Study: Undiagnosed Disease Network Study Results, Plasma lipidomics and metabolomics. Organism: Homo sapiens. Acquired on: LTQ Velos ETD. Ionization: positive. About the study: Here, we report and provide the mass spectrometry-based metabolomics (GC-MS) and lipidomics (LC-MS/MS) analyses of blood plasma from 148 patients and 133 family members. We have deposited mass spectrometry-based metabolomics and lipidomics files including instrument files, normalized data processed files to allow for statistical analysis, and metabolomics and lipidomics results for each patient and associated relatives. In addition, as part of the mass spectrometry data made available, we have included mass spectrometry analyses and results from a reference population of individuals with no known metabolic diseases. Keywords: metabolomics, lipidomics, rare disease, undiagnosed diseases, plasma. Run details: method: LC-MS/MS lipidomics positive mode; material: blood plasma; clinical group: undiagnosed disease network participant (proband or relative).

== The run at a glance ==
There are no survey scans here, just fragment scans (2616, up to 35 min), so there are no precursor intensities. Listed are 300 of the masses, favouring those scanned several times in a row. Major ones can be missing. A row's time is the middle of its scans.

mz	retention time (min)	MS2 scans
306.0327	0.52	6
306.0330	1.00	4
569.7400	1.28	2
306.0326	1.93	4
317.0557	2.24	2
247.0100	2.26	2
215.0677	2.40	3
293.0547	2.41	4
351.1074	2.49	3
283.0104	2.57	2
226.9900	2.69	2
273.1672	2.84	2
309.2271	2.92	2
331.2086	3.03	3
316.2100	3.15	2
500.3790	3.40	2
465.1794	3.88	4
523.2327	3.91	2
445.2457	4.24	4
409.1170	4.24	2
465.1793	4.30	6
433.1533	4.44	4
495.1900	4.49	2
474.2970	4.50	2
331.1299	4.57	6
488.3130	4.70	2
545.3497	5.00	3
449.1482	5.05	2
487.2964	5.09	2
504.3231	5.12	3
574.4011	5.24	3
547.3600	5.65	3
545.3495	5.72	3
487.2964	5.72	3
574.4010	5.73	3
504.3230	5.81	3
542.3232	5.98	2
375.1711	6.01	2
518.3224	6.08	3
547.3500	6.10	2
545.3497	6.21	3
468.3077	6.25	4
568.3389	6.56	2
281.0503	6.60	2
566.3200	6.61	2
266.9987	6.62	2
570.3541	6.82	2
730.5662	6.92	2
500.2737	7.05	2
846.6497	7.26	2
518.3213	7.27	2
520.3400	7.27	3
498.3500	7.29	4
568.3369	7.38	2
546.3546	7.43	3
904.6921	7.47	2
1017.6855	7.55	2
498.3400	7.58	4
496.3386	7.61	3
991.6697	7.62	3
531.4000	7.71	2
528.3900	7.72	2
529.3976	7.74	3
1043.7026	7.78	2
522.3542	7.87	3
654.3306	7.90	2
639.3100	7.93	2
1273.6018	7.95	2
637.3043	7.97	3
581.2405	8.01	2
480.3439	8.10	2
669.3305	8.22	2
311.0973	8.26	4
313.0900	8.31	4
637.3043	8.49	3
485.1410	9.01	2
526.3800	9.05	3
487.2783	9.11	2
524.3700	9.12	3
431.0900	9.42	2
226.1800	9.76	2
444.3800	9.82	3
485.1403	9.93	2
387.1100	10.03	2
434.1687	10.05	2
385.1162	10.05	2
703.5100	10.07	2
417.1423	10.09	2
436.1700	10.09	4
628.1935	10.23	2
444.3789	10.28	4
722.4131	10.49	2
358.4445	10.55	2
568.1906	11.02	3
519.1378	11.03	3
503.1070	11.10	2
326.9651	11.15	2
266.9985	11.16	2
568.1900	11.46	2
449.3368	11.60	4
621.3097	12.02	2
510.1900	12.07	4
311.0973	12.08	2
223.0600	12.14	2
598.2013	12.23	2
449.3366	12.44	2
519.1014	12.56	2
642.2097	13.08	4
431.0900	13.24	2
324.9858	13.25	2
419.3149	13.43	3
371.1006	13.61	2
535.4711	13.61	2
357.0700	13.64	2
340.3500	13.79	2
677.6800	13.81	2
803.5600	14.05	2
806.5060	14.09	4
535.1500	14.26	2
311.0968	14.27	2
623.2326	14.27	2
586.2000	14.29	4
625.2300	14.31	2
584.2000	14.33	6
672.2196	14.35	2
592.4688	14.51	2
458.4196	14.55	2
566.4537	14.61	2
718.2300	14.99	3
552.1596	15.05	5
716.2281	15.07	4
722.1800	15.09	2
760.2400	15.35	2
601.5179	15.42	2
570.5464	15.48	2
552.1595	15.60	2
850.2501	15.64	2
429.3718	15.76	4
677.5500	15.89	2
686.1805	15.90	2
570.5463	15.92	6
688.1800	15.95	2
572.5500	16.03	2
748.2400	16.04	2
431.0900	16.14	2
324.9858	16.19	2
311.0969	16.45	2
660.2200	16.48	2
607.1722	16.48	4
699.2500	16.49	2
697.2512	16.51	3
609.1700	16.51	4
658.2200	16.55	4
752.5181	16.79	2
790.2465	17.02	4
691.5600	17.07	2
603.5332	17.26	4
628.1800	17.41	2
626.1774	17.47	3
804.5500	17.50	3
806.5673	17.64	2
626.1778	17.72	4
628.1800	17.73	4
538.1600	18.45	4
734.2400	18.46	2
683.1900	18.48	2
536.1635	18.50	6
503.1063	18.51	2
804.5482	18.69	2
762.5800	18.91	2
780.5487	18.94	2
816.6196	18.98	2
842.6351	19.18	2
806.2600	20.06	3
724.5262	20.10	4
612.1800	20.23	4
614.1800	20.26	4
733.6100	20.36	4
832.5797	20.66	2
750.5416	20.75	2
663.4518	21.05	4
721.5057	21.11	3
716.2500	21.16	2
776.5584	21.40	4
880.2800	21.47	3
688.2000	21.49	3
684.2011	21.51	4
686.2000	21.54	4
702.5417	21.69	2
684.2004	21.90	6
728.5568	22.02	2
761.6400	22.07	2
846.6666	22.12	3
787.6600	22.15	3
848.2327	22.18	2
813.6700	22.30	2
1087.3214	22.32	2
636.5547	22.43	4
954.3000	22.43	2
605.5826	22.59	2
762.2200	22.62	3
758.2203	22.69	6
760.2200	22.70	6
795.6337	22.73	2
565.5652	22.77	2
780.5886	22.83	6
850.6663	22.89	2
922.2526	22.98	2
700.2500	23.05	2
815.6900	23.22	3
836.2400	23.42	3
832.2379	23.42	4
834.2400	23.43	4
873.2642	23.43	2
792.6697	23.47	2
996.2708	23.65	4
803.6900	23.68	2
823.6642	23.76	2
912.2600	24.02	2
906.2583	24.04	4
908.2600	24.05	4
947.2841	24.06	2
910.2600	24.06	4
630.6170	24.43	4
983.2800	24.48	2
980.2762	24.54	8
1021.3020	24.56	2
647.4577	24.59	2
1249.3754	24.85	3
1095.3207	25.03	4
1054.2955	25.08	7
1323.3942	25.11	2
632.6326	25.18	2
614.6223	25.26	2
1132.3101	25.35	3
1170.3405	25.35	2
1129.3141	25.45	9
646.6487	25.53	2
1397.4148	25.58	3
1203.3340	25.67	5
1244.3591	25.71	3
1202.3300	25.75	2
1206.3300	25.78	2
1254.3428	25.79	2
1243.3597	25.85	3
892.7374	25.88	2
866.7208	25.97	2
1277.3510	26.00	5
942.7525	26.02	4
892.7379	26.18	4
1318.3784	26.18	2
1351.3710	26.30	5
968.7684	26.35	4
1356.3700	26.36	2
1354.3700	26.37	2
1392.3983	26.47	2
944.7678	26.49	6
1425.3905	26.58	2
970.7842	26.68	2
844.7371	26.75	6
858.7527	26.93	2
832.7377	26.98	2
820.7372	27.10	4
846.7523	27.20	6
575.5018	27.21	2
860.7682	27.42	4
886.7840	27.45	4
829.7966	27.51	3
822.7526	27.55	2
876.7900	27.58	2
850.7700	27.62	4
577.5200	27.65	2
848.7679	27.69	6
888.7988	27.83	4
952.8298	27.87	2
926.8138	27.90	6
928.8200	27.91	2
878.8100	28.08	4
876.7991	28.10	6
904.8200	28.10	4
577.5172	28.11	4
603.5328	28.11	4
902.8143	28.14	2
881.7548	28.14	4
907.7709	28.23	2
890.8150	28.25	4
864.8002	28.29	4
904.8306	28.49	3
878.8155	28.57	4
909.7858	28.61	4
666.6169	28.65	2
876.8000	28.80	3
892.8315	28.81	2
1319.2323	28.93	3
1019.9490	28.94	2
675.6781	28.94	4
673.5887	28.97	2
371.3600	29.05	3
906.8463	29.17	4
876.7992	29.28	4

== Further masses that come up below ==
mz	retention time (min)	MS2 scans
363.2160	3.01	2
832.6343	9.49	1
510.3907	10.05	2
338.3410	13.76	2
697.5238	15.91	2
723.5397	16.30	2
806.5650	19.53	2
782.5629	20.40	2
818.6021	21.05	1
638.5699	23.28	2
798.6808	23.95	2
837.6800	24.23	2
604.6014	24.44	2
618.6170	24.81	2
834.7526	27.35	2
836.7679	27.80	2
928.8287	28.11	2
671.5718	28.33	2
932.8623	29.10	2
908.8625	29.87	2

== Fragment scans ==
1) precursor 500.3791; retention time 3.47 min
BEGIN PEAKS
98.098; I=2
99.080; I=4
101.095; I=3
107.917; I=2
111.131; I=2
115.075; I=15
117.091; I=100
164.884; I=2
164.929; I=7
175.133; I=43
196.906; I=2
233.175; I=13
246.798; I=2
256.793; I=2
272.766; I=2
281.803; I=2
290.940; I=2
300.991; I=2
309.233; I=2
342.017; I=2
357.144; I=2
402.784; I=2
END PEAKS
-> Likely PPG (8), CC(O)COC(C)COC(C)COC(C)COC(C)COC(C)COC(C)COC(C)CO (C24H50O9, [M+NH4]+).
Peak formulas, by exact mass:
233.175 C12H25O4+
175.133 C9H19O3+
117.091 C6H13O2+
115.075 C6H11O2+
99.080 C6H11O+
Ranked candidates for C24H50O9 [M+NH4]+:
PPG (8), CC(O)COC(C)COC(C)COC(C)COC(C)COC(C)COC(C)COC(C)CO (0.78)
none of these (0.22)

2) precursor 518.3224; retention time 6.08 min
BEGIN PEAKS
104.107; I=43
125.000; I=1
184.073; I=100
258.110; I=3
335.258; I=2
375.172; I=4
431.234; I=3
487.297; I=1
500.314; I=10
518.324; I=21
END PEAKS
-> Lipid: LPC 18:3 (C26H48NO7P, [M+H]+).
Peak formulas, by exact mass:
518.324 C26H49NO7P+ precursor
500.314 C26H47NO6P+
184.073 C5H15NO4P+
104.107 C5H14NO+

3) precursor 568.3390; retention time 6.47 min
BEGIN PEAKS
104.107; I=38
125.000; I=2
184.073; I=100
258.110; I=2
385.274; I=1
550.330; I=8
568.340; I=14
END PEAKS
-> LPC 22:6, C30H50NO7P, [M+H]+; lysophosphatidylcholine by its class-specific fragments.
Peak formulas, by exact mass:
568.340 C30H51NO7P+ precursor
550.330 C30H49NO6P+
184.073 C5H15NO4P+
104.107 C5H14NO+

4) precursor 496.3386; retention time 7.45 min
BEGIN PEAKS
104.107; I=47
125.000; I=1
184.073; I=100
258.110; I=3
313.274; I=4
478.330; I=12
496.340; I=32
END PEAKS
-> Lipid: LPC 16:0 (C24H50NO7P, [M+H]+).
Peak formulas, by exact mass:
496.340 C24H51NO7P+ precursor
478.330 C24H49NO6P+
313.274 C19H37O3+
184.073 C5H15NO4P+
104.107 C5H14NO+

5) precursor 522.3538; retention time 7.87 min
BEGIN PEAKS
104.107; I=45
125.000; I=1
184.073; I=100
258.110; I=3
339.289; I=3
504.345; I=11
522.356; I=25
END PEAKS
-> [M+H]+ of LPC 18:1, C26H52NO7P (rule-based lipid annotation).
Peak formulas, by exact mass:
522.356 C26H53NO7P+ precursor
504.345 C26H51NO6P+
184.073 C5H15NO4P+
104.107 C5H14NO+

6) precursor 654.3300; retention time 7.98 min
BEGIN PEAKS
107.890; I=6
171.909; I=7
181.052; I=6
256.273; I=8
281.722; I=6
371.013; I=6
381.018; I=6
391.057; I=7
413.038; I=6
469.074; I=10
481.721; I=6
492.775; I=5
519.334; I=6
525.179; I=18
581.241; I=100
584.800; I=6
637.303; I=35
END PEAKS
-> Tentatively CC(C)(C)c1ccc(OP2(=O)OCC3(CO2)COP(=O)(Oc2ccc(C(C)(C)C)cc2C(C)(C)C)OC3)c(C(C)(C)C)c1 (C33H50O8P2, [M+NH4]+). A better scan would help confirm this.
Peak formulas, by exact mass:
637.303 C33H51O8P2+
581.241 C29H43O8P2+
525.179 C25H35O8P2+
Ranked candidates for C33H50O8P2 [M+NH4]+:
CC(C)(C)c1ccc(OP2(=O)OCC3(CO2)COP(=O)(Oc2ccc(C(C)(C)C)cc2C(C)(C)C)OC3)c(C(C)(C)C)c1 (0.60)
none of these (0.40)

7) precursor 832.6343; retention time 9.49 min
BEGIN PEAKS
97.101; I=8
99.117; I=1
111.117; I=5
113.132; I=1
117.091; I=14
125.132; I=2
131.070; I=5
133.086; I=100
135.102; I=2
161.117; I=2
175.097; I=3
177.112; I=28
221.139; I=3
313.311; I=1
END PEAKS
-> Tentatively CCCCCCCCCCCCCCCCOCCOCCOCCOCCOCCOCCOCCOCCOCCOCCOCCOCCOCCO or a related isomer (C42H86O14, [M+NH4]+).
Peak formulas, by exact mass:
177.112 C8H17O4+
133.086 C6H13O3+
131.070 C6H11O3+
117.091 C6H13O2+
111.117 C8H15+
97.101 C7H13+

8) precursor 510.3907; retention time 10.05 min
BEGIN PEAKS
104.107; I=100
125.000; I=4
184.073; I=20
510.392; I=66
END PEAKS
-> Likely the lipid LPC O-18:0 (C26H56NO6P, [M+H]+).
Peak formulas, by exact mass:
510.392 C26H57NO6P+ precursor
184.073 C5H15NO4P+
104.107 C5H14NO+

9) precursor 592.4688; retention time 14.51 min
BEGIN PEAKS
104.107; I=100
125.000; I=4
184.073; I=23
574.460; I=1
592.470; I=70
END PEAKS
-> Lipid LPC O-24:1 (C32H66NO6P, [M+H]+); chains and positions are not fixed.
Peak formulas, by exact mass:
592.470 C32H67NO6P+ precursor
184.073 C5H15NO4P+
125.000 C2H6O4P+
104.107 C5H14NO+

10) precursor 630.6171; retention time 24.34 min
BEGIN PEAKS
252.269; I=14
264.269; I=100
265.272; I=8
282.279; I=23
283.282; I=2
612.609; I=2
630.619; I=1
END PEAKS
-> The fragments point to ceramide: Cer 18:1;O2/24:1, C42H81NO3, [M+H-H2O]+.
Peak formulas, by exact mass:
630.619 C42H80NO2+ precursor
282.279 C18H36NO+
264.269 C18H34N+
252.269 C17H34N+

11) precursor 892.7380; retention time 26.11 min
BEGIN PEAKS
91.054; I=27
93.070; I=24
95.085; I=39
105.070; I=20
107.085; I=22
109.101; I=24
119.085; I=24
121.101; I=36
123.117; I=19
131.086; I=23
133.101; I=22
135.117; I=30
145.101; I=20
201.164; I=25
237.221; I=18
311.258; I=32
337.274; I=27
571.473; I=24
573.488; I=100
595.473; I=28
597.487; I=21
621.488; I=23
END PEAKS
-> [M+NH4]+ of TG 54:8, C57H94O6 (rule-based lipid annotation).
Peak formulas, by exact mass:
621.488 C41H65O4+
597.487 C39H65O4+
595.473 C39H63O4+
573.488 C37H65O4+
571.473 C37H63O4+
337.274 C21H37O3+
311.258 C19H35O3+
237.221 C16H29O+
201.164 C15H21+
145.101 C11H13+
135.117 C10H15+
133.101 C10H13+
131.086 C10H11+
123.117 C9H15+
121.101 C9H13+
119.085 C9H11+
109.101 C8H13+
107.085 C8H11+
105.070 C8H9+
95.085 C7H11+
93.070 C7H9+
91.054 C7H7+

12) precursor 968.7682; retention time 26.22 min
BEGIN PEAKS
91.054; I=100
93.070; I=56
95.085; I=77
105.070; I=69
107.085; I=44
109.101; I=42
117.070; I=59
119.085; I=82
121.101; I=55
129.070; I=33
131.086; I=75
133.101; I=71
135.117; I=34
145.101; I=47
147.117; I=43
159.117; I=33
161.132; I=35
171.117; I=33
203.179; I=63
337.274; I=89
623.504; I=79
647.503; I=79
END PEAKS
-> [M+NH4]+ of TG 60:12, C63H98O6 (rule-based lipid annotation).
Peak formulas, by exact mass:
647.503 C43H67O4+
623.504 C41H67O4+
337.274 C21H37O3+
203.179 C15H23+
171.117 C13H15+
161.132 C12H17+
159.117 C12H15+
147.117 C11H15+
145.101 C11H13+
135.117 C10H15+
133.101 C10H13+
131.086 C10H11+
129.070 C10H9+
121.101 C9H13+
119.085 C9H11+
117.070 C9H9+
109.101 C8H13+
107.085 C8H11+
105.070 C8H9+
95.085 C7H11+
93.070 C7H9+
91.054 C7H7+

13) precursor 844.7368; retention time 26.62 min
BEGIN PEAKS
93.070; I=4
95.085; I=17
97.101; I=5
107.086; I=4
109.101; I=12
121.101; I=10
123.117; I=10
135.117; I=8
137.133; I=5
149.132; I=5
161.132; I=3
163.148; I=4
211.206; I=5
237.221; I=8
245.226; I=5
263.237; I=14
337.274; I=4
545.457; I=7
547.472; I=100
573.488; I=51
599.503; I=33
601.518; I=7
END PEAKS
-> [M+NH4]+ of TG 50:4, C53H94O6 (rule-based lipid annotation).
Peak formulas, by exact mass:
601.518 C39H69O4+
599.503 C39H67O4+
573.488 C37H65O4+
547.472 C35H63O4+
545.457 C35H61O4+
263.237 C18H31O+
245.226 C18H29+
237.221 C16H29O+
211.206 C14H27O+
163.148 C12H19+
149.132 C11H17+
137.133 C10H17+
135.117 C10H15+
123.117 C9H15+
121.101 C9H13+
109.101 C8H13+
107.086 C8H11+
97.101 C7H13+
95.085 C7H11+

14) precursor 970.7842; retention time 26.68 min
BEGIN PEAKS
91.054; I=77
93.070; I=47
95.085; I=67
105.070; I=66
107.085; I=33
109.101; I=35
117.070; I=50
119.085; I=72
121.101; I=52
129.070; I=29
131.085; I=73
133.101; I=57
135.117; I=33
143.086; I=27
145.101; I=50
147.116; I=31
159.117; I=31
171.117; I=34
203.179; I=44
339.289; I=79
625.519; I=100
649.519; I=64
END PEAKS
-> Level 3: TG 60:11 | C63H100O6 | [M+NH4]+.
Peak formulas, by exact mass:
649.519 C43H69O4+
625.519 C41H69O4+
339.289 C21H39O3+
203.179 C15H23+
171.117 C13H15+
159.117 C12H15+
147.116 C11H15+
145.101 C11H13+
143.086 C11H11+
135.117 C10H15+
133.101 C10H13+
131.085 C10H11+
129.070 C10H9+
121.101 C9H13+
119.085 C9H11+
117.070 C9H9+
109.101 C8H13+
107.085 C8H11+
105.070 C8H9+
95.085 C7H11+
93.070 C7H9+
91.054 C7H7+

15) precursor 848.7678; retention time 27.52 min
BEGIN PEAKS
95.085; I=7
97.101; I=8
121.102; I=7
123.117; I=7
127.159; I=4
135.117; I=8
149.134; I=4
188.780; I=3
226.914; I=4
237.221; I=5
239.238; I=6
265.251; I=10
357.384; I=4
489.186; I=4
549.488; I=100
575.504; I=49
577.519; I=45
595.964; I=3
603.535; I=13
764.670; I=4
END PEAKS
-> Level 3: TG 50:2 | C53H98O6 | [M+NH4]+.
Peak formulas, by exact mass:
603.535 C39H71O4+
577.519 C37H69O4+
575.504 C37H67O4+
549.488 C35H65O4+
265.251 C18H33O+
237.221 C16H29O+
135.117 C10H15+
123.117 C9H15+
121.102 C9H13+
97.101 C7H13+
95.085 C7H11+

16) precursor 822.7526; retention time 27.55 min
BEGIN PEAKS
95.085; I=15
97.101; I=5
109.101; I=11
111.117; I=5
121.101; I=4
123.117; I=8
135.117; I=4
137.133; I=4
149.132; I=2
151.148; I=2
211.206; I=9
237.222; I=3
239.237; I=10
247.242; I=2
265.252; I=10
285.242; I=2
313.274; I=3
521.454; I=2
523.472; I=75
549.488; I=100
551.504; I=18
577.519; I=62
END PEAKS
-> [M+NH4]+ of TG 48:1, C51H96O6 (rule-based lipid annotation).
Peak formulas, by exact mass:
577.519 C37H69O4+
551.504 C35H67O4+
549.488 C35H65O4+
523.472 C33H63O4+
265.252 C18H33O+
239.237 C16H31O+
211.206 C14H27O+
137.133 C10H17+
135.117 C10H15+
123.117 C9H15+
111.117 C8H15+
109.101 C8H13+
97.101 C7H13+
95.085 C7H11+

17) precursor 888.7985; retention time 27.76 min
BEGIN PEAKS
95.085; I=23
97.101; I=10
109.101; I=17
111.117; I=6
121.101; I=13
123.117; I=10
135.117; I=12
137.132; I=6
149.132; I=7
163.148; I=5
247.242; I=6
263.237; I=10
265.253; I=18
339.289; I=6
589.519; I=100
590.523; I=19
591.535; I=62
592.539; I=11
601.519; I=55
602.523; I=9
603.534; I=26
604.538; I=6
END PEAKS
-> [M+NH4]+ of TG 53:3, C56H102O6 (rule-based lipid annotation). Sum composition; the individual chains are not resolved.
Peak formulas, by exact mass:
603.534 C39H71O4+
601.519 C39H69O4+
591.535 C38H71O4+
589.519 C38H69O4+
339.289 C21H39O3+
265.253 C18H33O+
263.237 C18H31O+
247.242 C18H31+
163.148 C12H19+
149.132 C11H17+
137.132 C10H17+
135.117 C10H15+
123.117 C9H15+
121.101 C9H13+
111.117 C8H15+
109.101 C8H13+
97.101 C7H13+
95.085 C7H11+

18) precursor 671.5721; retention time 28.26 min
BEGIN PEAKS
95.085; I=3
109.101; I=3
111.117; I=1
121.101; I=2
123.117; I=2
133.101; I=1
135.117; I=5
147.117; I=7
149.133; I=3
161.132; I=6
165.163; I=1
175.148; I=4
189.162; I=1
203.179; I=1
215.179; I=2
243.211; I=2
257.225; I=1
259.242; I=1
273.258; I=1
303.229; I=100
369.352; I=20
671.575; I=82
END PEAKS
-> Tentative: CE 18:2 (C45H76O2, [M+Na]+).
Peak formulas, by exact mass:
671.575 C45H76NaO2+ precursor
369.352 C27H45+
303.229 C18H32NaO2+
259.242 C19H31+
165.163 C12H21+
161.132 C12H17+
121.101 C9H13+

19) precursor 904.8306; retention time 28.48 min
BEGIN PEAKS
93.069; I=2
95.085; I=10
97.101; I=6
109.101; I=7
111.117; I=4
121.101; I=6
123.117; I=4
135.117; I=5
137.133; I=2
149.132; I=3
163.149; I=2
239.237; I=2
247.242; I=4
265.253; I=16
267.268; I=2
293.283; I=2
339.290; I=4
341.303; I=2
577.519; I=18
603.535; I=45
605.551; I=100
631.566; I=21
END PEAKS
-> Lipid: TG 54:2 (C57H106O6, [M+NH4]+).
Peak formulas, by exact mass:
631.566 C41H75O4+
605.551 C39H73O4+
603.535 C39H71O4+
577.519 C37H69O4+
265.253 C18H33O+
135.117 C10H15+
121.101 C9H13+
111.117 C8H15+
109.101 C8H13+
97.101 C7H13+
95.085 C7H11+

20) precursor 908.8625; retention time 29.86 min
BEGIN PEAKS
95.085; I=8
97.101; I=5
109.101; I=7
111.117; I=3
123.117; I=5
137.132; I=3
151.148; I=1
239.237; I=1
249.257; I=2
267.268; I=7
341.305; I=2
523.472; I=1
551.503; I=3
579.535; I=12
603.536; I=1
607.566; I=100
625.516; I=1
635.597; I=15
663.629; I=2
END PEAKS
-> [M+NH4]+ of TG 54:0, C57H110O6 (rule-based lipid annotation). Only the total of carbons and double bonds is known.
Peak formulas, by exact mass:
635.597 C41H79O4+
607.566 C39H75O4+
579.535 C37H71O4+
267.268 C18H35O+
123.117 C9H15+
109.101 C8H13+
97.101 C7H13+
95.085 C7H11+

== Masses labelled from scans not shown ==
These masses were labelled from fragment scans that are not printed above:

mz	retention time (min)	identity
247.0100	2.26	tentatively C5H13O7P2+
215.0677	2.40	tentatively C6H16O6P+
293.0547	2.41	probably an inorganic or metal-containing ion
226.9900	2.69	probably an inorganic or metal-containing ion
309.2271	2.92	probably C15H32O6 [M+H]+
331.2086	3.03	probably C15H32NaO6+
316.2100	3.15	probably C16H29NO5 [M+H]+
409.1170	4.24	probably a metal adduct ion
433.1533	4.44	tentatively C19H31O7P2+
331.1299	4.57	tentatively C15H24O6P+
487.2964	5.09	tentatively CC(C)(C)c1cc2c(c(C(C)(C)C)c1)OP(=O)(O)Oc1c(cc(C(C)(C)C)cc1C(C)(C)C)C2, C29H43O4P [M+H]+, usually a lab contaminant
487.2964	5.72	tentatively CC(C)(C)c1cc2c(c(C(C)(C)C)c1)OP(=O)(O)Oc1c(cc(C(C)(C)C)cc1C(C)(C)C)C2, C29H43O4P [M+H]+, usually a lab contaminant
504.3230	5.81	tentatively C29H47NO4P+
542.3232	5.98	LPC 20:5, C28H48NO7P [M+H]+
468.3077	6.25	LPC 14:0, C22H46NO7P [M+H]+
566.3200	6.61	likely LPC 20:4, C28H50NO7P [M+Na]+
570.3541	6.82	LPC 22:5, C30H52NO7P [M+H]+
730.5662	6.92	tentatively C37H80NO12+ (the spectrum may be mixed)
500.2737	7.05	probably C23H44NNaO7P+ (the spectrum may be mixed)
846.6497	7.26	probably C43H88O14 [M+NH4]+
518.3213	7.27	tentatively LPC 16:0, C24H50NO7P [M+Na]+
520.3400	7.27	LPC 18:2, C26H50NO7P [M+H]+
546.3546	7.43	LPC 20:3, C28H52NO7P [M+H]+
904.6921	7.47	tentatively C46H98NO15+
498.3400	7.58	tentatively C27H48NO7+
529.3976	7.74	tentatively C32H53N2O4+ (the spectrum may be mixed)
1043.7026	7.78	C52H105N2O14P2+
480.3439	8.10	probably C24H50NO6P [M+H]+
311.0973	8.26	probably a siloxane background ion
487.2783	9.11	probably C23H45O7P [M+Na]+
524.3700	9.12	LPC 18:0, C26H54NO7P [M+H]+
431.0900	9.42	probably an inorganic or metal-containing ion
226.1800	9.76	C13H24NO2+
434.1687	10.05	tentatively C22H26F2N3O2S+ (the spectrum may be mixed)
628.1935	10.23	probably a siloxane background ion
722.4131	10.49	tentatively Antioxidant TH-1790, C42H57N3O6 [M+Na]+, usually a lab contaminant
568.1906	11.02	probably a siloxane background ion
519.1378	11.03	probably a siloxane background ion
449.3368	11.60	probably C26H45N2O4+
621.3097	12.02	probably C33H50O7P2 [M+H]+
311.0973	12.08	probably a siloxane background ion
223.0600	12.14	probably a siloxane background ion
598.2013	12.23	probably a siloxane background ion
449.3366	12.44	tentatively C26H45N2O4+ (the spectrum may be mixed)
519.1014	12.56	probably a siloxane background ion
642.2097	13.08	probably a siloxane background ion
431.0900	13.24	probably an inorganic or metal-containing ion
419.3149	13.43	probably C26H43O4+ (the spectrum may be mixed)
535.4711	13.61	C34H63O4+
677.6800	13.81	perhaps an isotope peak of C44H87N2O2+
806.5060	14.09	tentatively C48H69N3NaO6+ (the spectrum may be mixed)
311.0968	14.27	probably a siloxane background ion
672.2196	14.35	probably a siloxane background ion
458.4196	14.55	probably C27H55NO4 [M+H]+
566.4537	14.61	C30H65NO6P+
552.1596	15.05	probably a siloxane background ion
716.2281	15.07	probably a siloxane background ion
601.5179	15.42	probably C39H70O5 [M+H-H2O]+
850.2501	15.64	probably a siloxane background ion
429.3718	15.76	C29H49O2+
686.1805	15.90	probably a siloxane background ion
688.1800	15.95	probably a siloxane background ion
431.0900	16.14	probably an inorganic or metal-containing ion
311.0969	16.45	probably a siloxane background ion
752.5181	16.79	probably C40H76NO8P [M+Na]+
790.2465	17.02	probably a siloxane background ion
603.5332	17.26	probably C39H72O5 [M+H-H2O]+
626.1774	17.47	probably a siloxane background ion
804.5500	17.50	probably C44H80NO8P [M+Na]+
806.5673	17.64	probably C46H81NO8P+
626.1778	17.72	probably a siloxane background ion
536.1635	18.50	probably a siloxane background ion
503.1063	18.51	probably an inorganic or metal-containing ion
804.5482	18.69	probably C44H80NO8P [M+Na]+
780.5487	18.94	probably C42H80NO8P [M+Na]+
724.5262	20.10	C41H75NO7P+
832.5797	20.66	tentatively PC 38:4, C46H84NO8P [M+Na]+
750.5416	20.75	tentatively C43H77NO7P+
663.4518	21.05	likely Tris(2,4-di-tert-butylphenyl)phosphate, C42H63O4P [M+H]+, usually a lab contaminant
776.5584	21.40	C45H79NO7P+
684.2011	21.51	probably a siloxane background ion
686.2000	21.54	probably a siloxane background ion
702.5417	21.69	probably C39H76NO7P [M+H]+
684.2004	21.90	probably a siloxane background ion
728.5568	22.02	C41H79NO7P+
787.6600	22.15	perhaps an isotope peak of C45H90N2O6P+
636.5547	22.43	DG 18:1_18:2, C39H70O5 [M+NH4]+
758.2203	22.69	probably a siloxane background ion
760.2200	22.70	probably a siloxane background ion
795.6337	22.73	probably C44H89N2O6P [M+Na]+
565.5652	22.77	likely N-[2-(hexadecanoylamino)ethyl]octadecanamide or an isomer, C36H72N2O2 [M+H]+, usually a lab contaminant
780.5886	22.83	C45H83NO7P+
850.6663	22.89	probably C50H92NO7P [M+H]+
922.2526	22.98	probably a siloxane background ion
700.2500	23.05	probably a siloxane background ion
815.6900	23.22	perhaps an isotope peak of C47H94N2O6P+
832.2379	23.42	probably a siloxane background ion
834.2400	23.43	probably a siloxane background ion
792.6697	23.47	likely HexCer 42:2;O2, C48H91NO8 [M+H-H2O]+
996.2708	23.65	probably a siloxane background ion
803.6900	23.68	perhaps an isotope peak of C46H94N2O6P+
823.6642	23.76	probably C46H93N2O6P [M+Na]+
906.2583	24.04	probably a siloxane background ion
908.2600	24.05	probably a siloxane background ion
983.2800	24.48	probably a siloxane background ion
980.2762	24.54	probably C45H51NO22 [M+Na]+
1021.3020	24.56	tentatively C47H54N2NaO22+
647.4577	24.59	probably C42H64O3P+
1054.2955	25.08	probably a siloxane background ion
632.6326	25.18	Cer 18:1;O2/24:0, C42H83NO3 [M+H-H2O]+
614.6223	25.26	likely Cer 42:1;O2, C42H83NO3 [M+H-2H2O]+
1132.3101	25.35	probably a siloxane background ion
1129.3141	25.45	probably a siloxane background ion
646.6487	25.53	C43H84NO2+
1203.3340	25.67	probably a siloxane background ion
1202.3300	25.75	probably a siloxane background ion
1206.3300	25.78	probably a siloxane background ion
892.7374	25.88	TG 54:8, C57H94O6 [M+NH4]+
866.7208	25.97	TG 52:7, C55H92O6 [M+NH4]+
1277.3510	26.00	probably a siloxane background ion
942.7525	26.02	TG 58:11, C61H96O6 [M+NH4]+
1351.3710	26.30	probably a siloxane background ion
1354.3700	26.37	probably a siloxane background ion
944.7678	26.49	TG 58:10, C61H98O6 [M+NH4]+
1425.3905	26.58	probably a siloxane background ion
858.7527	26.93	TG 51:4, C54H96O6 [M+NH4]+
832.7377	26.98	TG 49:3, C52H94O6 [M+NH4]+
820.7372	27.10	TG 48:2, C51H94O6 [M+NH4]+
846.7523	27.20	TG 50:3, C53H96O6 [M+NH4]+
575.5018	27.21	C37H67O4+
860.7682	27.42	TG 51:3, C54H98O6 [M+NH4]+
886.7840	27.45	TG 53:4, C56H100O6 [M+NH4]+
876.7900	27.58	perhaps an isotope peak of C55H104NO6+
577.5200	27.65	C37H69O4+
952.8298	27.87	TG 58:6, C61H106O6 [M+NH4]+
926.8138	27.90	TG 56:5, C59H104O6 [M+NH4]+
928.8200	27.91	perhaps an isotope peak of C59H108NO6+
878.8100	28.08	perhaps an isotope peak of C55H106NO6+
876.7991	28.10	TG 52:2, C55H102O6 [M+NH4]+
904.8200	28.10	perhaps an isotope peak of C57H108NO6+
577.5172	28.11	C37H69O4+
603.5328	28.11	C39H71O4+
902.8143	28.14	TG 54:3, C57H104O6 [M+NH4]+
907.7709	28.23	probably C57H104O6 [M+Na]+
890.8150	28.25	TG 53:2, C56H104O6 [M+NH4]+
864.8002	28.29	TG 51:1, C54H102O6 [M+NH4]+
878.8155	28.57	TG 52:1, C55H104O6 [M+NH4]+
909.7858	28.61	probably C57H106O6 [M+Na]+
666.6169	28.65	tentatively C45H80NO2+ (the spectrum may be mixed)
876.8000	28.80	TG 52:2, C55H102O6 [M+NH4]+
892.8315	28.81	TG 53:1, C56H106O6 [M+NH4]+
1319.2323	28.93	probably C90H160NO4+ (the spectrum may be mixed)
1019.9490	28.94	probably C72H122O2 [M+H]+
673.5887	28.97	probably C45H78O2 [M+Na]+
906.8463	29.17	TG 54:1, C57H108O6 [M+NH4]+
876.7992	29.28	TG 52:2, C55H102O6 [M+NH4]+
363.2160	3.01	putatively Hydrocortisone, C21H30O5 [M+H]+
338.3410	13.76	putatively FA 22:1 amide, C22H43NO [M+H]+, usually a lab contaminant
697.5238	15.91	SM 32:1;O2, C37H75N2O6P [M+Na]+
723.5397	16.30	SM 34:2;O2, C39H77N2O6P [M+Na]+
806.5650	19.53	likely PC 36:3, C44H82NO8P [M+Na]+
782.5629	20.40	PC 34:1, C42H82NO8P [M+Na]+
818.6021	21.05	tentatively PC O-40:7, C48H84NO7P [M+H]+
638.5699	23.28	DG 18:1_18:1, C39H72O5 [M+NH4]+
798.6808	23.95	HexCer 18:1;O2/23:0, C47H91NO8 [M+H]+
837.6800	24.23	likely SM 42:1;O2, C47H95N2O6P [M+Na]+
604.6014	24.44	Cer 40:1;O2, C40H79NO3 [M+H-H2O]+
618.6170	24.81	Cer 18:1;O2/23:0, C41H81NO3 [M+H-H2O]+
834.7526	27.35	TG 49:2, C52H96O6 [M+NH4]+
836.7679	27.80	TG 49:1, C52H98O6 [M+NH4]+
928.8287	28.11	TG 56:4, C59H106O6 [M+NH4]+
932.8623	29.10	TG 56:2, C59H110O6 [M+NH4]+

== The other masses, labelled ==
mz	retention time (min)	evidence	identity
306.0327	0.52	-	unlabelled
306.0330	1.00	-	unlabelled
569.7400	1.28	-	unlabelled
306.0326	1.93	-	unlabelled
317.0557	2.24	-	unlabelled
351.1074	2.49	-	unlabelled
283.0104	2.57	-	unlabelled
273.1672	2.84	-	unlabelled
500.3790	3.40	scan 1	likely PPG (8), C24H50O9 [M+NH4]+, usually a lab contaminant
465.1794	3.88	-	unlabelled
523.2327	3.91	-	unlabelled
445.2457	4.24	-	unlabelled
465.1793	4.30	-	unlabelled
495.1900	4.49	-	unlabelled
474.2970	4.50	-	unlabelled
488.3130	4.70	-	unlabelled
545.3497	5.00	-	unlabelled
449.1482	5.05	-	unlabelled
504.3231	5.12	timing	probably [M+NH4]+ of the molecule that gives 487.2964 (C29H43O4P), usually a lab contaminant
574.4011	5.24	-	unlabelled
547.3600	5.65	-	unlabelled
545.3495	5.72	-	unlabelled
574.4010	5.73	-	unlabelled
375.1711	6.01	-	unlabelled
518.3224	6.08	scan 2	LPC 18:3, C26H48NO7P [M+H]+
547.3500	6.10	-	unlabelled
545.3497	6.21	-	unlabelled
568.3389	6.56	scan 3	LPC 22:6, C30H50NO7P [M+H]+
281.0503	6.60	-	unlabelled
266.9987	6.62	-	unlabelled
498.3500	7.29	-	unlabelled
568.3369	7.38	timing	probably [M+Na]+ of the molecule that gives 546.3546 (LPC 20:3)
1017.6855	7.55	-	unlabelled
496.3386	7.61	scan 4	LPC 16:0, C24H50NO7P [M+H]+
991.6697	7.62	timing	probably [2M+H]+ of the molecule that gives 496.3386 (LPC 16:0)
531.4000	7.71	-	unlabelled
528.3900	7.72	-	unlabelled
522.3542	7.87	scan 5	LPC 18:1, C26H52NO7P [M+H]+
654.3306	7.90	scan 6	tentatively CC(C)(C)c1ccc(OP2(=O)OCC3(CO2)COP(=O)(Oc2ccc(C(C)(C)C)cc2C(C)(C)C)OC3)c(C(C)(C)C)c1, C33H50O8P2 [M+NH4]+, usually a lab contaminant
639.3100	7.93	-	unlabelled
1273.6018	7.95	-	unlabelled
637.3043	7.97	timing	probably [M+H]+ of the molecule that gives 654.3306 (C33H50O8P2), usually a lab contaminant
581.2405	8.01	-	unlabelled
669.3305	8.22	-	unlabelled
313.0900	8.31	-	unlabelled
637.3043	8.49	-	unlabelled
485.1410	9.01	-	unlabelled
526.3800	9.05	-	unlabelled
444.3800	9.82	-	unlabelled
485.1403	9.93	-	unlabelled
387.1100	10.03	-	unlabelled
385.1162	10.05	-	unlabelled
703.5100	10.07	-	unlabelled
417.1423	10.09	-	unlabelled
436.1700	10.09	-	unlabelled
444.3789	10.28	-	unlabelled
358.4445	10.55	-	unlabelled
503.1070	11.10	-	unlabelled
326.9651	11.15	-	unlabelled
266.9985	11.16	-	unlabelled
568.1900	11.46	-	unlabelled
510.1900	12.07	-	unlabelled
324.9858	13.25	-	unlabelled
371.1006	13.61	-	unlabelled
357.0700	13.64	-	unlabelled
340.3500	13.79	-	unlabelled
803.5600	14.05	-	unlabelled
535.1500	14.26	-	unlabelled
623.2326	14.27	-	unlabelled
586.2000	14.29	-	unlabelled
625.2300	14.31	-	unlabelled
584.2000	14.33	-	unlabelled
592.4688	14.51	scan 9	LPC O-24:1, C32H66NO6P [M+H]+
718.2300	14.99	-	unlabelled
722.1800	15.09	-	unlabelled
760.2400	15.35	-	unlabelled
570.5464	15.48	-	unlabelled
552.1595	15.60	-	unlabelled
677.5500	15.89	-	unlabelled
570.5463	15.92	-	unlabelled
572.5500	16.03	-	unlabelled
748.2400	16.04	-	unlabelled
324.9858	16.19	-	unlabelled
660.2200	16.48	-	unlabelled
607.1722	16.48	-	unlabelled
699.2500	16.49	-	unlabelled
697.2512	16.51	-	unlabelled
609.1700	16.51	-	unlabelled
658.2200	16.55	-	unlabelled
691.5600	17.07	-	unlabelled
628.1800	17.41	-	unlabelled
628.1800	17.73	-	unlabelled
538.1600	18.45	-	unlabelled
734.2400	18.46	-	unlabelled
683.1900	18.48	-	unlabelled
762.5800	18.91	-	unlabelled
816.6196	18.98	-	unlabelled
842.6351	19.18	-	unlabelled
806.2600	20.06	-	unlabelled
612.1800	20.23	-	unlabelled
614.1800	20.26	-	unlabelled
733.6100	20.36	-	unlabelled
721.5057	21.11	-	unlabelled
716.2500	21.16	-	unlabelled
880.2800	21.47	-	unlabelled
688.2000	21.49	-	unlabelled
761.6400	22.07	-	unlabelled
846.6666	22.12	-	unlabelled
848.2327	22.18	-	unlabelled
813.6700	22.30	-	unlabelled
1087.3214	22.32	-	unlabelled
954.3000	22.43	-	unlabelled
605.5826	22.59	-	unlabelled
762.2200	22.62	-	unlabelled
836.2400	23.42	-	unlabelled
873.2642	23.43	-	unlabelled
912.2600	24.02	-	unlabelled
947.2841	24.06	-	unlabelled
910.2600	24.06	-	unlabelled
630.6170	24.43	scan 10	Cer 18:1;O2/24:1, C42H81NO3 [M+H-H2O]+
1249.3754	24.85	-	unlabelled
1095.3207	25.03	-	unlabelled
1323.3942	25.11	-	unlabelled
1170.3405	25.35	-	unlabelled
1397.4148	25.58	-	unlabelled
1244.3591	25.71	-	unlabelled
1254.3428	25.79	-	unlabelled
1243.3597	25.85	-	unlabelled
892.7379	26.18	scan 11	TG 54:8, C57H94O6 [M+NH4]+
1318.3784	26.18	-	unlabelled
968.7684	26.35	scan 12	TG 60:12, C63H98O6 [M+NH4]+
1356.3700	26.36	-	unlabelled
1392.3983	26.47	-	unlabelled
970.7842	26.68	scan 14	TG 60:11, C63H100O6 [M+NH4]+
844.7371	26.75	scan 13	TG 50:4, C53H94O6 [M+NH4]+
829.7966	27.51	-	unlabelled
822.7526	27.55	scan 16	TG 48:1, C51H96O6 [M+NH4]+
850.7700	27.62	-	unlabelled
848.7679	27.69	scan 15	TG 50:2, C53H98O6 [M+NH4]+
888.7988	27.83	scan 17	TG 53:3, C56H102O6 [M+NH4]+
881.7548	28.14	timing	probably [M+Na]+ of the molecule that gives 876.7991 (TG 52:2)
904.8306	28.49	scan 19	TG 54:2, C57H106O6 [M+NH4]+
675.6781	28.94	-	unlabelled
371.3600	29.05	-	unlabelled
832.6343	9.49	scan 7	tentatively CCCCCCCCCCCCCCCCOCCOCCOCCOCCOCCOCCOCCOCCOCCOCCOCCOCCOCCO or an isomer, C42H86O14 [M+NH4]+, usually a lab contaminant
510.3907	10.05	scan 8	likely LPC O-18:0, C26H56NO6P [M+H]+
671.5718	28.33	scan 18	tentatively CE 18:2 or an isomer, C45H76O2 [M+Na]+
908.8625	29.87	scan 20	TG 54:0, C57H110O6 [M+NH4]+

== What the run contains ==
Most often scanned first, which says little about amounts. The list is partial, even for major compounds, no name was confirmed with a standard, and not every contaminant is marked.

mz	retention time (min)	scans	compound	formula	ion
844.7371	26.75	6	TG 50:4	C53H94O6	[M+NH4]+
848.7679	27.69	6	TG 50:2	C53H98O6	[M+NH4]+
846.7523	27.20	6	TG 50:3	C53H96O6	[M+NH4]+
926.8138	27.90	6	TG 56:5	C59H104O6	[M+NH4]+
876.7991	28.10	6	TG 52:2	C55H102O6	[M+NH4]+
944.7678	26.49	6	TG 58:10	C61H98O6	[M+NH4]+
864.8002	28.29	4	TG 51:1	C54H102O6	[M+NH4]+
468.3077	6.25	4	LPC 14:0	C22H46NO7P	[M+H]+
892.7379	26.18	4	TG 54:8	C57H94O6	[M+NH4]+
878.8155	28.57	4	TG 52:1	C55H104O6	[M+NH4]+
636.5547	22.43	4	DG 18:1_18:2	C39H70O5	[M+NH4]+
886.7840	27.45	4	TG 53:4	C56H100O6	[M+NH4]+
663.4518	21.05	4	likely Tris(2,4-di-tert-butylphenyl)phosphate, usually a lab contaminant	C42H63O4P	[M+H]+
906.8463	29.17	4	TG 54:1	C57H108O6	[M+NH4]+
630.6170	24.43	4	Cer 18:1;O2/24:1	C42H81NO3	[M+H-H2O]+
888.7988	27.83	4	TG 53:3	C56H102O6	[M+NH4]+
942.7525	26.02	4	TG 58:11	C61H96O6	[M+NH4]+
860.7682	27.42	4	TG 51:3	C54H98O6	[M+NH4]+
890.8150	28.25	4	TG 53:2	C56H104O6	[M+NH4]+
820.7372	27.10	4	TG 48:2	C51H94O6	[M+NH4]+
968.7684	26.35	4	TG 60:12	C63H98O6	[M+NH4]+
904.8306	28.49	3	TG 54:2	C57H106O6	[M+NH4]+
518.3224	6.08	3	LPC 18:3	C26H48NO7P	[M+H]+
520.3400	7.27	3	LPC 18:2	C26H50NO7P	[M+H]+
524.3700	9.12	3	LPC 18:0	C26H54NO7P	[M+H]+
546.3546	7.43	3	LPC 20:3	C28H52NO7P	[M+H]+
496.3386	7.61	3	LPC 16:0	C24H50NO7P	[M+H]+
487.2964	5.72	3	tentatively CC(C)(C)c1cc2c(c(C(C)(C)C)c1)OP(=O)(O)Oc1c(cc(C(C)(C)C)cc1C(C)(C)C)C2, usually a lab contaminant	C29H43O4P	[M+H]+
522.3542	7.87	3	LPC 18:1	C26H52NO7P	[M+H]+
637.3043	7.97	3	tentatively CC(C)(C)c1ccc(OP2(=O)OCC3(CO2)COP(=O)(Oc2ccc(C(C)(C)C)cc2C(C)(C)C)OC3)c(C(C)(C)C)c1, usually a lab contaminant	C33H50O8P2	probably [M+H]+
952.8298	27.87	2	TG 58:6	C61H106O6	[M+NH4]+
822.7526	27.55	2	TG 48:1	C51H96O6	[M+NH4]+
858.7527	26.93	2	TG 51:4	C54H96O6	[M+NH4]+
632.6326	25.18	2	Cer 18:1;O2/24:0	C42H83NO3	[M+H-H2O]+
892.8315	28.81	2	TG 53:1	C56H106O6	[M+NH4]+
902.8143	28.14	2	TG 54:3	C57H104O6	[M+NH4]+
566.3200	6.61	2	likely LPC 20:4	C28H50NO7P	[M+Na]+
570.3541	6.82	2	LPC 22:5	C30H52NO7P	[M+H]+
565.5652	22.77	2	likely N-[2-(hexadecanoylamino)ethyl]octadecanamide or an isomer, usually a lab contaminant	C36H72N2O2	[M+H]+
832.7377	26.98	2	TG 49:3	C52H94O6	[M+NH4]+
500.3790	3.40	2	likely PPG (8), usually a lab contaminant	C24H50O9	[M+NH4]+
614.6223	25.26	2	likely Cer 42:1;O2	C42H83NO3	[M+H-2H2O]+
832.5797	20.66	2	tentatively PC 38:4	C46H84NO8P	[M+Na]+
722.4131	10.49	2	tentatively Antioxidant TH-1790, usually a lab contaminant	C42H57N3O6	[M+Na]+
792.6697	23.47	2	likely HexCer 42:2;O2	C48H91NO8	[M+H-H2O]+
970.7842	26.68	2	TG 60:11	C63H100O6	[M+NH4]+
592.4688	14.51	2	LPC O-24:1	C32H66NO6P	[M+H]+
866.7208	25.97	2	TG 52:7	C55H92O6	[M+NH4]+
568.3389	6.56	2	LPC 22:6	C30H50NO7P	[M+H]+
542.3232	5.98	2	LPC 20:5	C28H48NO7P	[M+H]+
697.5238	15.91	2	SM 32:1;O2	C37H75N2O6P	[M+Na]+
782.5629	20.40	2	PC 34:1	C42H82NO8P	[M+Na]+
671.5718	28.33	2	tentatively CE 18:2 or an isomer	C45H76O2	[M+Na]+
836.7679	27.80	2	TG 49:1	C52H98O6	[M+NH4]+
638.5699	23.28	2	DG 18:1_18:1	C39H72O5	[M+NH4]+
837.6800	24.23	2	likely SM 42:1;O2	C47H95N2O6P	[M+Na]+
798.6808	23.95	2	HexCer 18:1;O2/23:0	C47H91NO8	[M+H]+
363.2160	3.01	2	putatively Hydrocortisone	C21H30O5	[M+H]+
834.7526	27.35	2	TG 49:2	C52H96O6	[M+NH4]+
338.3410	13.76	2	putatively FA 22:1 amide, usually a lab contaminant	C22H43NO	[M+H]+
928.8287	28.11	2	TG 56:4	C59H106O6	[M+NH4]+
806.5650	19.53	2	likely PC 36:3	C44H82NO8P	[M+Na]+
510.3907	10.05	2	likely LPC O-18:0	C26H56NO6P	[M+H]+
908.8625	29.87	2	TG 54:0	C57H110O6	[M+NH4]+
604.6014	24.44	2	Cer 40:1;O2	C40H79NO3	[M+H-H2O]+
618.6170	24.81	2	Cer 18:1;O2/23:0	C41H81NO3	[M+H-H2O]+
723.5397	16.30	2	SM 34:2;O2	C39H77N2O6P	[M+Na]+
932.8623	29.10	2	TG 56:2	C59H110O6	[M+NH4]+
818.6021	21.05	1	tentatively PC O-40:7	C48H84NO7P	[M+H]+
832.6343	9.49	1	tentatively CCCCCCCCCCCCCCCCOCCOCCOCCOCCOCCOCCOCCOCCOCCOCCOCCOCCOCCO or an isomer, usually a lab contaminant	C42H86O14	[M+NH4]+